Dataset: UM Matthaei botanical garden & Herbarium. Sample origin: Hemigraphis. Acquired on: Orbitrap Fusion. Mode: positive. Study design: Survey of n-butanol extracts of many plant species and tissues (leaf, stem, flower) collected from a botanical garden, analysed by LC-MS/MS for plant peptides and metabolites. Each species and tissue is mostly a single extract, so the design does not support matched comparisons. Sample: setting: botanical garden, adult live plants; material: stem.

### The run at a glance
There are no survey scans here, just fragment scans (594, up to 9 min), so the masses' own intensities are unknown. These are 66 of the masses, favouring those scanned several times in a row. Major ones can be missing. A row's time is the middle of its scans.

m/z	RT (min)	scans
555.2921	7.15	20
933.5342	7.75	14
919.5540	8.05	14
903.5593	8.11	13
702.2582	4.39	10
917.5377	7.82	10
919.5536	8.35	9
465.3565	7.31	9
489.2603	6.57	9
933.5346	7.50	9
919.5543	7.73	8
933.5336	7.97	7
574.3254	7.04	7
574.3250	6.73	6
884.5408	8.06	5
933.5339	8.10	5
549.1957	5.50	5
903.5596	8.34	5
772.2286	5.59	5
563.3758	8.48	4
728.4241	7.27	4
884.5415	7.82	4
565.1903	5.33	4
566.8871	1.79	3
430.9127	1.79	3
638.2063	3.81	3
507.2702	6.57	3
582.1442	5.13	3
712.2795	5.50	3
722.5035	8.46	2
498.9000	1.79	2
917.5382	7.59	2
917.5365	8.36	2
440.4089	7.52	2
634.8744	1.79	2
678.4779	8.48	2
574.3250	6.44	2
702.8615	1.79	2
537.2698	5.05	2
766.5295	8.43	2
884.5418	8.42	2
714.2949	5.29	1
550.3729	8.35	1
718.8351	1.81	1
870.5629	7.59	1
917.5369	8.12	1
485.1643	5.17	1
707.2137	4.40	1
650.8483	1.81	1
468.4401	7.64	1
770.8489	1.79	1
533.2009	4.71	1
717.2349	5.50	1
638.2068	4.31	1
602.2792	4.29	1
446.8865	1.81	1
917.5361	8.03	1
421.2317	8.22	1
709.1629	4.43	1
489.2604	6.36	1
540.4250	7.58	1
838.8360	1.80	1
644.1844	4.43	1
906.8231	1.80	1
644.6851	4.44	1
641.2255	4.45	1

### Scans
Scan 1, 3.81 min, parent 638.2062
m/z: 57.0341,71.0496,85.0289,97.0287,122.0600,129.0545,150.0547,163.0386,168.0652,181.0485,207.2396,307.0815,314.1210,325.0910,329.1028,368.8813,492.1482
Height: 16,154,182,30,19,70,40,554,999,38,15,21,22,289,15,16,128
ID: Likely formula C29H35NO15 ([M+H]+, ion C29H36NO15+).
Peak assignments: 325.0910 = C15H17O8+; 168.0652 = C8H10NO3+; 163.0386 = C9H7O3+; 129.0545 = C6H9O3+; 85.0289 = C4H5O2+; 71.0496 = C4H7O+

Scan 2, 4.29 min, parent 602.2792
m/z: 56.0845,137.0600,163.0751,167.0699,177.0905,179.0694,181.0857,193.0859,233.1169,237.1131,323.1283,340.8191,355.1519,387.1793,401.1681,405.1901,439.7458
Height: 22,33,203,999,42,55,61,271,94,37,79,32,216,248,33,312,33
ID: Tentatively COc1cc(CC(CO)C(COC2OC(CO)C(O)C(O)C2O)Cc2cc(OC)c(O)c(OC)c2)cc(OC)c1O or a related isomer (C28H40O13, [M+NH4]+).
Peak assignments: 405.1901 = C22H29O7+; 323.1283 = C20H19O4+; 233.1169 = C14H17O3+; 193.0859 = C11H13O3+; 181.0857 = C10H13O3+; 177.0905 = C11H13O2+; 167.0699 = C9H11O3+; 163.0751 = C10H11O2+
Candidates for C28H40O13 [M+NH4]+, with the chance of each: COc1cc(CC(CO)C(COC2OC(CO)C(O)C(O)C2O)Cc2cc(OC)c(O)c(OC)c2)cc(OC)c1O: 0.23; COCC(Cc1cc(OC)c(O)c(OC)c1)C(COC1OC(CO)C(O)C(O)C1O)Cc1cc(O)c(O)c(OC)c1: 0.04; COc1cc(CC(CO)C(CO)Cc2cc(OC)c(OC3OC(CO)C(O)C(O)C3O)c(OC)c2)cc(OC)c1O: 0.03; something else: 0.70

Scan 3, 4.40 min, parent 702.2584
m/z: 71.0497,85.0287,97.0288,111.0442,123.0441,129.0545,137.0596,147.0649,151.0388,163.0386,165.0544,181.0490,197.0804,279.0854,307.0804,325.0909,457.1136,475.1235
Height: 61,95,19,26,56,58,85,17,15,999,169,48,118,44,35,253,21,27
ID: Likely formula C31H40O17 ([M+NH4]+, ion C31H44NO17+).
Peak assignments: 325.0909 = C15H17O8+; 279.0854 = C14H15O6+; 197.0804 = C10H13O4+; 181.0490 = C9H9O4+; 165.0544 = C9H9O3+; 163.0386 = C9H7O3+; 137.0596 = C8H9O2+; 129.0545 = C6H9O3+; 123.0441 = C7H7O2+; 85.0287 = C4H5O2+; 71.0497 = C4H7O+

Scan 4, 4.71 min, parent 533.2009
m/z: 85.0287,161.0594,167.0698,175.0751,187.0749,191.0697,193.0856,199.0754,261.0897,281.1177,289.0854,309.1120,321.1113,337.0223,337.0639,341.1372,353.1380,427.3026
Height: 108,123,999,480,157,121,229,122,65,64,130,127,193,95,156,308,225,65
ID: Tentatively COc1cc(C2Oc3c(OC)cc(C=CCO)cc3C2COC2OC(CO)C(O)C(O)C2O)cc(OC)c1O or a related isomer (C27H34O12, [M+H-H2O]+).
Peak assignments: 353.1380 = C21H21O5+; 341.1372 = C20H21O5+; 321.1113 = C20H17O4+; 309.1120 = C19H17O4+; 289.0854 = C19H13O3+; 281.1177 = C18H17O3+; 199.0754 = C13H11O2+; 193.0856 = C11H13O3+; 191.0697 = C11H11O3+; 187.0749 = C12H11O2+; 175.0751 = C11H11O2+; 167.0698 = C9H11O3+; 161.0594 = C10H9O2+; 85.0287 = C4H5O2+

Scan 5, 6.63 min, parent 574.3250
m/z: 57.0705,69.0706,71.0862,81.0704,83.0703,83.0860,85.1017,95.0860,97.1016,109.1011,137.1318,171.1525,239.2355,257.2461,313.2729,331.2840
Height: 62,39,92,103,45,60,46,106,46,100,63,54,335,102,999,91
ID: Tentatively the lipid SQMG 16:0 (C25H48O11S, [M+NH4]+).
Peak assignments: 331.2840 = C19H39O4+; 313.2729 = C19H37O3+; 137.1318 = C10H17+; 109.1011 = C8H13+; 97.1016 = C7H13+; 95.0860 = C7H11+; 85.1017 = C6H13+; 83.0860 = C6H11+; 81.0704 = C6H9+; 71.0862 = C5H11+; 57.0705 = C4H9+

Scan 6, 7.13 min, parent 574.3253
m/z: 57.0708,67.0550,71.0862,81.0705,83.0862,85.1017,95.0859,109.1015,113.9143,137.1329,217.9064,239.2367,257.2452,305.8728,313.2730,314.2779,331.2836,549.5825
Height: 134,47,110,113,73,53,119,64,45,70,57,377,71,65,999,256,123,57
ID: Tentatively the lipid SQMG 16:0 (C25H48O11S, [M+NH4]+).
Peak assignments: 331.2836 = C19H39O4+; 313.2730 = C19H37O3+; 239.2367 = C16H31O+; 137.1329 = C10H17+; 109.1015 = C8H13+; 95.0859 = C7H11+; 85.1017 = C6H13+; 83.0862 = C6H11+; 81.0705 = C6H9+; 71.0862 = C5H11+; 67.0550 = C5H7+; 57.0708 = C4H9+

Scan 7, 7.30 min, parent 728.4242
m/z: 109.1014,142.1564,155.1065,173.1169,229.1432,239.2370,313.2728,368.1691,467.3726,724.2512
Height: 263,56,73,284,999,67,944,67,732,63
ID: Tentatively the lipid SQDG 25:1;O (C34H62O13S, [M+NH4]+).
Peak assignments: 313.2728 = C19H37O3+; 239.2370 = C16H31O+; 229.1432 = C12H21O4+; 173.1169 = C9H17O3+; 155.1065 = C9H15O2+; 109.1014 = C8H13+

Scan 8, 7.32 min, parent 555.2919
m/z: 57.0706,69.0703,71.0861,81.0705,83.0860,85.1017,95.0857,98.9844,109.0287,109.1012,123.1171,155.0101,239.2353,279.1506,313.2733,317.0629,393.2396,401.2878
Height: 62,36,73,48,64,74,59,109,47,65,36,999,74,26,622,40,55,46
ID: Probably LPI 16:0, C25H49O12P, as [M+H-H2O]+.
Peak assignments: 393.2396 = C19H38O6P+; 317.0629 = C9H18O10P+; 313.2733 = C19H37O3+; 155.0101 = C3H8O5P+; 109.1012 = C8H13+; 109.0287 = C6H5O2+; 98.9844 = H4O4P+; 95.0857 = C7H11+; 85.1017 = C6H13+; 83.0860 = C6H11+; 81.0705 = C6H9+; 71.0861 = C5H11+; 57.0706 = C4H9+

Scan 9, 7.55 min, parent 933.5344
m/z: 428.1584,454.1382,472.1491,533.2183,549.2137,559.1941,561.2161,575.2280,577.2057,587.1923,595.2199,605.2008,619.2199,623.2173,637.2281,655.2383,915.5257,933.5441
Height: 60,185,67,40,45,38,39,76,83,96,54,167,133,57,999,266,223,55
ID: Likely formula C55H72N4O9 ([M+H]+, ion C55H73N4O9+).
Peak assignments: 933.5441 = precursor; 915.5257 = C55H71N4O8+ (loss of H2O); 655.2383 = C35H35N4O9+; 637.2281 = C35H33N4O8+; 623.2173 = C34H31N4O8+; 619.2199 = C35H31N4O7+; 605.2008 = C34H29N4O7+; 595.2199 = C33H31N4O7+; 472.1491 = C26H22N3O6+

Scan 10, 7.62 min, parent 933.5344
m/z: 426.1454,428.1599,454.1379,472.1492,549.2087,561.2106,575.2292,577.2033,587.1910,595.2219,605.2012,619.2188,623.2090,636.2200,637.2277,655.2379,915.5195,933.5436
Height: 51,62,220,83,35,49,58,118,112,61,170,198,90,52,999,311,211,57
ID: Likely formula C55H72N4O9 ([M+H]+, ion C55H73N4O9+).
Peak assignments: 933.5436 = precursor; 655.2379 = C35H35N4O9+; 637.2277 = C35H33N4O8+; 619.2188 = C35H31N4O7+; 605.2012 = C34H29N4O7+; 595.2219 = C33H31N4O7+; 587.1910 = C31H29N3O9+•; 577.2033 = C30H31N3O9+•; 561.2106 = C32H33O9+; 472.1492 = C26H22N3O6+; 428.1599 = C25H22N3O4+; 426.1454 = C25H20N3O4+

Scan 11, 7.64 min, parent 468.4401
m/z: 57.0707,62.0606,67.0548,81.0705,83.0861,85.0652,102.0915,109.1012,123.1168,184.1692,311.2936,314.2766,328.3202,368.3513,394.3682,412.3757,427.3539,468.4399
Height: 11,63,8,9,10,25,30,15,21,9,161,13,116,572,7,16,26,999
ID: Likely CCCCCCCCCCCCCCCCCC(=O)OCCN1C(C)(C)CC(O)CC1(C)C or a close isomer (C29H57NO3, [M+H]+).
Peak assignments: 468.4399 = precursor; 368.3513 = C23H46NO2+; 328.3202 = C20H42NO2+; 311.2936 = C20H39O2+; 102.0915 = C5H12NO+; 85.0652 = C5H9O+; 62.0606 = C2H8NO+

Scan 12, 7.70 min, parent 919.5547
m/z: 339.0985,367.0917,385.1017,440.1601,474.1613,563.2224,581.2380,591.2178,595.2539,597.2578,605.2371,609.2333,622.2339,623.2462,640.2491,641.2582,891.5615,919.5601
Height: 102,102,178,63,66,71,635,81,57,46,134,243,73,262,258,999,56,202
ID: Likely formula C55H74N4O8 ([M+H]+, ion C55H75N4O8+). This scan alone may not settle the call.
Peak assignments: 919.5601 = precursor; 891.5615 = C54H75N4O7+ (loss of CO); 641.2582 = C35H37N4O8+; 609.2333 = C34H33N4O7+; 605.2371 = C35H33N4O6+; 597.2578 = C35H37N2O7+; 595.2539 = C34H35N4O6+; 581.2380 = C33H33N4O6+; 474.1613 = C33H20N3O+; 440.1601 = C26H22N3O4+; 367.0917 = C19H15N2O6+; 339.0985 = C18H15N2O5+
Candidates for C55H74N4O8 [M+H]+, with the chance of each: CCC1=C(C=O)c2cc3[nH]c(cc4nc(c5c6[nH]c(cc1n2)c(C)c6C(=O)C5C(=O)OC)C(CCC(=O)OCC=C(C)CCCC(C)CCCC(C)CCCC(C)C)C4C)c(C)c3C(O)CO (in silico): 0.09; CCC1=C(C)C2=CC3=NC(=C(C)C3=C(C)O)C=C3NC(=C4C5=NC(=CC1=N2)C(C)=C5C(=O)OC4(O)C(=O)OC)C(CCC(=O)OCC=C(C)CCCC(C)CCCC(C)CCCC(C)C)C3C: 0.04; something else: 0.87

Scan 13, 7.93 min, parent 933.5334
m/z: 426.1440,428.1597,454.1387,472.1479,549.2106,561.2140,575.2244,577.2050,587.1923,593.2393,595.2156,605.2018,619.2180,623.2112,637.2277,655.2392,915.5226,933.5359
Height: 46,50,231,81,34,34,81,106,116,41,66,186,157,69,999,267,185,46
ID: Likely formula C55H72N4O9 ([M+H]+, ion C55H73N4O9+).
Peak assignments: 933.5359 = precursor; 655.2392 = C35H35N4O9+; 637.2277 = C35H33N4O8+; 623.2112 = C34H31N4O8+; 619.2180 = C35H31N4O7+; 605.2018 = C34H29N4O7+; 593.2393 = C34H33N4O6+; 577.2050 = C30H31N3O9+•; 454.1387 = C26H20N3O5+; 428.1597 = C25H22N3O4+; 426.1440 = C25H20N3O4+

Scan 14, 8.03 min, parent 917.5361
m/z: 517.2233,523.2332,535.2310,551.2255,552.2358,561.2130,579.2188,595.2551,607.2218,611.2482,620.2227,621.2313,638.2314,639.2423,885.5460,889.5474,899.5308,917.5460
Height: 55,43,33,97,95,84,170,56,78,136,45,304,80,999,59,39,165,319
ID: [2M+H]+ of C27H38O6; best candidate, uncertain: CCCCOCCOCC(O)COc1ccc(C(C)(C)c2ccc(OCC3CO3)cc2)cc1. Another ion of the same compound would help confirm this.
Peak assignments: 917.5460 = precursor; 899.5308 = C54H75O11+ (loss of H2O); 639.2423 = C34H39O12+; 621.2313 = C34H37O11+; 611.2482 = C33H39O11+; 595.2551 = C33H39O10+; 561.2130 = C32H33O9+; 551.2255 = C31H35O9+; 523.2332 = C30H35O8+; 517.2233 = C31H33O7+

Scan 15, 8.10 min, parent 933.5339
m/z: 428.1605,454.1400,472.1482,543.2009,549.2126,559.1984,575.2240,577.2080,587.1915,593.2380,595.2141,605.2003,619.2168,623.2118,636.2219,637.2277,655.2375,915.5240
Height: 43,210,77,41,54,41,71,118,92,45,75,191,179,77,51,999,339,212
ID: Likely formula C55H72N4O9 ([M+H]+, ion C55H73N4O9+).
Peak assignments: 915.5240 = C55H71N4O8+ (loss of H2O); 655.2375 = C35H35N4O9+; 637.2277 = C35H33N4O8+; 636.2219 = C37H34NO9+; 623.2118 = C34H31N4O8+; 619.2168 = C35H31N4O7+; 593.2380 = C34H33N4O6+; 577.2080 = C33H29N4O6+; 454.1400 = C26H20N3O5+; 428.1605 = C25H22N3O4+

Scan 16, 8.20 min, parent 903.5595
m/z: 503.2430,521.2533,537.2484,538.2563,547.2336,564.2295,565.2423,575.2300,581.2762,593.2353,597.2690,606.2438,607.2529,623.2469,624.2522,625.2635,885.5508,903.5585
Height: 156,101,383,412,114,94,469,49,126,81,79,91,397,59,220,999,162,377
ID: Tentatively C=Cc1c(C)c2cc3nc(c4c5nc(cc6[nH]c(cc1[nH]2)c(C)c6CC)C(C)=C5C(=O)OC4(O)C(=O)OC)C(CCC(=O)OCC=C(C)CCCC(C)CCCC(C)CCCC(C)C)C3C or a related isomer (C55H74N4O7, [M+H]+).
Peak assignments: 903.5585 = precursor; 885.5508 = C55H73N4O6+ (loss of H2O); 625.2635 = C35H37N4O7+; 607.2529 = C35H35N4O6+; 597.2690 = C34H37N4O6+; 581.2762 = C34H37N4O5+; 575.2300 = C34H31N4O5+; 565.2423 = C33H33N4O5+; 547.2336 = C33H31N4O4+; 538.2563 = C29H36N3O7+; 537.2484 = C32H33N4O4+

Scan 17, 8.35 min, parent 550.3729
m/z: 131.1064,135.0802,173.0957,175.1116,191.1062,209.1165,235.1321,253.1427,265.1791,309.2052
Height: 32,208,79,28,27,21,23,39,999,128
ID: [M+NH4]+ of C31H48O7; best candidate, uncertain: CCCCOCCOCC(O)COc1ccc(C(C)(C)c2ccc(OCC(O)COCCCC)cc2)cc1.
Peak assignments: 309.2052 = C18H29O4+; 265.1791 = C16H25O3+; 173.0957 = C12H13O+; 135.0802 = C9H11O+
Candidates for C31H48O7 [M+NH4]+, with the chance of each: CCCCOCCOCC(O)COc1ccc(C(C)(C)c2ccc(OCC(O)COCCCC)cc2)cc1: 0.65; CC(C)COCCOCC(O)COc1ccc(C(C)(C)c2ccc(OCC(O)COCC(C)C)cc2)cc1 (in silico): 0.03; something else: 0.32

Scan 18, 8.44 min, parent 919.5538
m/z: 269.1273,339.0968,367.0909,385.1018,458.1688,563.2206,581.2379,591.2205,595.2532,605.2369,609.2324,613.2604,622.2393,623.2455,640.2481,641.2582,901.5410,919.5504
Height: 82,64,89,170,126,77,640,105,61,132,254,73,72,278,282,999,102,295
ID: Likely formula C55H74N4O8 ([M+H]+, ion C55H75N4O8+). This scan alone may not settle the call.
Peak assignments: 919.5504 = precursor; 641.2582 = C35H37N4O8+; 609.2324 = C34H33N4O7+; 605.2369 = C35H33N4O6+; 595.2532 = C34H35N4O6+; 581.2379 = C33H33N4O6+; 563.2206 = C34H31N2O6+; 367.0909 = C19H15N2O6+; 339.0968 = C18H15N2O5+

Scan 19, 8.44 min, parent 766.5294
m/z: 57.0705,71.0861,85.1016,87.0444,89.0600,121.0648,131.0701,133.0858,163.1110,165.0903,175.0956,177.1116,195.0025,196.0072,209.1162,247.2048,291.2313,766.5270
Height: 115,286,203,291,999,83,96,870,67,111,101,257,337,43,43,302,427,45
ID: Tentatively CCCCCCCCCc1ccc(OCCOCCOCCOCCOCCOCCOCCOCCOCCOCCOCCOCCO)cc1 or a related isomer (C39H72O13, [M+NH4]+).
Peak assignments: 766.5270 = precursor; 291.2313 = C19H31O2+; 247.2048 = C17H27O+; 177.1116 = C8H17O4+; 165.0903 = C10H13O2+; 163.1110 = C11H15O+; 133.0858 = C6H13O3+; 131.0701 = C6H11O3+; 121.0648 = C8H9O+; 89.0600 = C4H9O2+; 87.0444 = C4H7O2+; 85.1016 = C6H13+; 71.0861 = C5H11+; 57.0705 = C4H9+
Candidates for C39H72O13 [M+NH4]+, with the chance of each: CCCCCCCCCc1ccc(OCCOCCOCCOCCOCCOCCOCCOCCOCCOCCOCCOCCO)cc1: 0.34; CCCCCCC(C)(C)c1ccc(OCCOCCOCCOCCOCCOCCOCCOCCOCCOCCOCCOCCO)cc1: 0.10; CCC(C)CCC(CC)c1ccc(OCCOCCOCCOCCOCCOCCOCCOCCOCCOCCOCCOCCO)cc1: 0.06; CCCCC(CCCC)c1ccc(OCCOCCOCCOCCOCCOCCOCCOCCOCCOCCOCCOCCO)cc1: 0.03; something else: 0.47

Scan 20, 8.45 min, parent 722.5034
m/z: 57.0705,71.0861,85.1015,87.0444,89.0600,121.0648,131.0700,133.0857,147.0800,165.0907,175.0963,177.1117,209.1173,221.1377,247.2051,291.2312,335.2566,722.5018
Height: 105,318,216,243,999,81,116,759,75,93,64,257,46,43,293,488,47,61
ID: Tentatively CCCCCCCCCc1ccc(OCCOCCOCCOCCOCCOCCOCCOCCOCCOCCOCCO)cc1 or a related isomer (C37H68O12, [M+NH4]+).
Peak assignments: 722.5018 = precursor; 291.2312 = C19H31O2+; 247.2051 = C17H27O+; 221.1377 = C10H21O5+; 209.1173 = C12H17O3+; 177.1117 = C8H17O4+; 175.0963 = C8H15O4+; 165.0907 = C10H13O2+; 147.0800 = C10H11O+; 133.0857 = C6H13O3+; 131.0700 = C6H11O3+; 121.0648 = C8H9O+; 89.0600 = C4H9O2+; 87.0444 = C4H7O2+; 85.1015 = C6H13+; 71.0861 = C5H11+; 57.0705 = C4H9+
Candidates for C37H68O12 [M+NH4]+, with the chance of each: CCCCCCCCCc1ccc(OCCOCCOCCOCCOCCOCCOCCOCCOCCOCCOCCO)cc1: 0.37; CCCCCCC(C)(C)c1ccc(OCCOCCOCCOCCOCCOCCOCCOCCOCCOCCOCCO)cc1: 0.11; CCC(C)CCC(CC)c1ccc(OCCOCCOCCOCCOCCOCCOCCOCCOCCOCCOCCO)cc1: 0.06; something else: 0.46

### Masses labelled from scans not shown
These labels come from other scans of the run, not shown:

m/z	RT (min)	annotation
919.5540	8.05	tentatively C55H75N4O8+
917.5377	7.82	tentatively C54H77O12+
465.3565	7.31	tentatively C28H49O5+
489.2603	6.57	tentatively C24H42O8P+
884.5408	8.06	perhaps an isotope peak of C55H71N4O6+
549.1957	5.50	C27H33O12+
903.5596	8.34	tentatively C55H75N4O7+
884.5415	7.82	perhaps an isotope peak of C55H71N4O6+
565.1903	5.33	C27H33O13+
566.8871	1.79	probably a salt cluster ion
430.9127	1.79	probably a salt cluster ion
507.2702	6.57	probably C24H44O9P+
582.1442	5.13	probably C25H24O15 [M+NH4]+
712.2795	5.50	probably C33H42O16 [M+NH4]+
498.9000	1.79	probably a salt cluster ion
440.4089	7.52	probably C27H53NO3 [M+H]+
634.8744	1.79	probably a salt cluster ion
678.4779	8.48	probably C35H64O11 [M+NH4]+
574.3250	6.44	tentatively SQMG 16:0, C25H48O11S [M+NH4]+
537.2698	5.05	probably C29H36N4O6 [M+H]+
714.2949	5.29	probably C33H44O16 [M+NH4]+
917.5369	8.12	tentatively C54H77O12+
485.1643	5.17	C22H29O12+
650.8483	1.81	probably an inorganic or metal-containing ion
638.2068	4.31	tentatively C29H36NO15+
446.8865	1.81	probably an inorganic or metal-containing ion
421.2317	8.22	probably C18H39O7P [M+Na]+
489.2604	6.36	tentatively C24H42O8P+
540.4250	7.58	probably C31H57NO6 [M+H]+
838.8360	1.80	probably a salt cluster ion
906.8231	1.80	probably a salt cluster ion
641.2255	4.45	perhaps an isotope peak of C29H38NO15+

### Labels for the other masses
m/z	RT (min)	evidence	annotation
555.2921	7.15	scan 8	likely LPI 16:0, C25H49O12P [M+H-H2O]+
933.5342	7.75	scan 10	probably C55H72N4O9 [M+H]+
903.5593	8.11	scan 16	tentatively C=Cc1c(C)c2cc3nc(c4c5nc(cc6[nH]c(cc1[nH]2)c(C)c6CC)C(C)=C5C(=O)OC4(O)C(=O)OC)C(CCC(=O)OCC=C(C)CCCC(C)CCCC(C)CCCC(C)C)C3C or an isomer, C55H74N4O7 [M+H]+
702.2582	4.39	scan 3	probably C31H40O17 [M+NH4]+
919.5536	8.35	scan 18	probably C55H74N4O8 [M+H]+
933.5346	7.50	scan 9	probably C55H72N4O9 [M+H]+
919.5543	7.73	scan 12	probably C55H74N4O8 [M+H]+
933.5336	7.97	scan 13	probably C55H72N4O9 [M+H]+
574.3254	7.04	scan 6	tentatively SQMG 16:0, C25H48O11S [M+NH4]+
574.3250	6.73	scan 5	tentatively SQMG 16:0, C25H48O11S [M+NH4]+
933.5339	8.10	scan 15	probably C55H72N4O9 [M+H]+
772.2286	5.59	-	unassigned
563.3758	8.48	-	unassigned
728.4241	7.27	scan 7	tentatively SQDG 25:1;O, C34H62O13S [M+NH4]+
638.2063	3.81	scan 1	probably C29H35NO15 [M+H]+
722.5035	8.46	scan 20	tentatively CCCCCCCCCc1ccc(OCCOCCOCCOCCOCCOCCOCCOCCOCCOCCOCCO)cc1 or an isomer, C37H68O12 [M+NH4]+, usually a lab contaminant
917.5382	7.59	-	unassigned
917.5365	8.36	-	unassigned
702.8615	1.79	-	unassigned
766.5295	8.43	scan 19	tentatively CCCCCCCCCc1ccc(OCCOCCOCCOCCOCCOCCOCCOCCOCCOCCOCCOCCO)cc1 or an isomer, C39H72O13 [M+NH4]+, usually a lab contaminant
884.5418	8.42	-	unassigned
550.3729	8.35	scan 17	tentatively CCCCOCCOCC(O)COc1ccc(C(C)(C)c2ccc(OCC(O)COCCCC)cc2)cc1, C31H48O7 [M+NH4]+, usually a lab contaminant
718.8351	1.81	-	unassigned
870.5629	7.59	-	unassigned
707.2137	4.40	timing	probably [M+Na]+ of the molecule that gives 702.2582 (C31H40O17)
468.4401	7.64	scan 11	likely CCCCCCCCCCCCCCCCCC(=O)OCCN1C(C)(C)CC(O)CC1(C)C or an isomer, C29H57NO3 [M+H]+, usually a lab contaminant
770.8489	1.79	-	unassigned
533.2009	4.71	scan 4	tentatively COc1cc(C2Oc3c(OC)cc(C=CCO)cc3C2COC2OC(CO)C(O)C(O)C2O)cc(OC)c1O or an isomer, C27H34O12 [M+H-H2O]+
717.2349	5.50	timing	probably [M+Na]+ of the molecule that gives 712.2795 (C33H42O16)
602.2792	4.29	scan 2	tentatively COc1cc(CC(CO)C(COC2OC(CO)C(O)C(O)C2O)Cc2cc(OC)c(O)c(OC)c2)cc(OC)c1O or an isomer, C28H40O13 [M+NH4]+
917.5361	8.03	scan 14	tentatively CCCCOCCOCC(O)COc1ccc(C(C)(C)c2ccc(OCC3CO3)cc2)cc1, C27H38O6 [2M+H]+, usually a lab contaminant
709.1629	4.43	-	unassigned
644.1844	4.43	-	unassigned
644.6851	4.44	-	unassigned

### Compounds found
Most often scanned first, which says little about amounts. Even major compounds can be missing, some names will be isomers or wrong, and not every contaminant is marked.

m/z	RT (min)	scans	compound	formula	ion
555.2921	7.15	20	likely LPI 16:0	C25H49O12P	[M+H-H2O]+
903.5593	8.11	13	tentatively C=Cc1c(C)c2cc3nc(c4c5nc(cc6[nH]c(cc1[nH]2)c(C)c6CC)C(C)=C5C(=O)OC4(O)C(=O)OC)C(CCC(=O)OCC=C(C)CCCC(C)CCCC(C)CCCC(C)C)C3C or an isomer	C55H74N4O7	[M+H]+
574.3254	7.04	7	tentatively SQMG 16:0	C25H48O11S	[M+NH4]+
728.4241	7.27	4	tentatively SQDG 25:1;O	C34H62O13S	[M+NH4]+
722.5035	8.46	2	tentatively CCCCCCCCCc1ccc(OCCOCCOCCOCCOCCOCCOCCOCCOCCOCCOCCO)cc1 or an isomer, usually a lab contaminant	C37H68O12	[M+NH4]+
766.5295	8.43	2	tentatively CCCCCCCCCc1ccc(OCCOCCOCCOCCOCCOCCOCCOCCOCCOCCOCCOCCO)cc1 or an isomer, usually a lab contaminant	C39H72O13	[M+NH4]+
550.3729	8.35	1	tentatively CCCCOCCOCC(O)COc1ccc(C(C)(C)c2ccc(OCC(O)COCCCC)cc2)cc1, usually a lab contaminant	C31H48O7	[M+NH4]+
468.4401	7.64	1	likely CCCCCCCCCCCCCCCCCC(=O)OCCN1C(C)(C)CC(O)CC1(C)C or an isomer, usually a lab contaminant	C29H57NO3	[M+H]+
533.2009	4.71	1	tentatively COc1cc(C2Oc3c(OC)cc(C=CCO)cc3C2COC2OC(CO)C(O)C(O)C2O)cc(OC)c1O or an isomer	C27H34O12	[M+H-H2O]+
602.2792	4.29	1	tentatively COc1cc(CC(CO)C(COC2OC(CO)C(O)C(O)C2O)Cc2cc(OC)c(O)c(OC)c2)cc(OC)c1O or an isomer	C28H40O13	[M+NH4]+
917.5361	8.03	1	tentatively CCCCOCCOCC(O)COc1ccc(C(C)(C)c2ccc(OCC3CO3)cc2)cc1, usually a lab contaminant	C27H38O6	[2M+H]+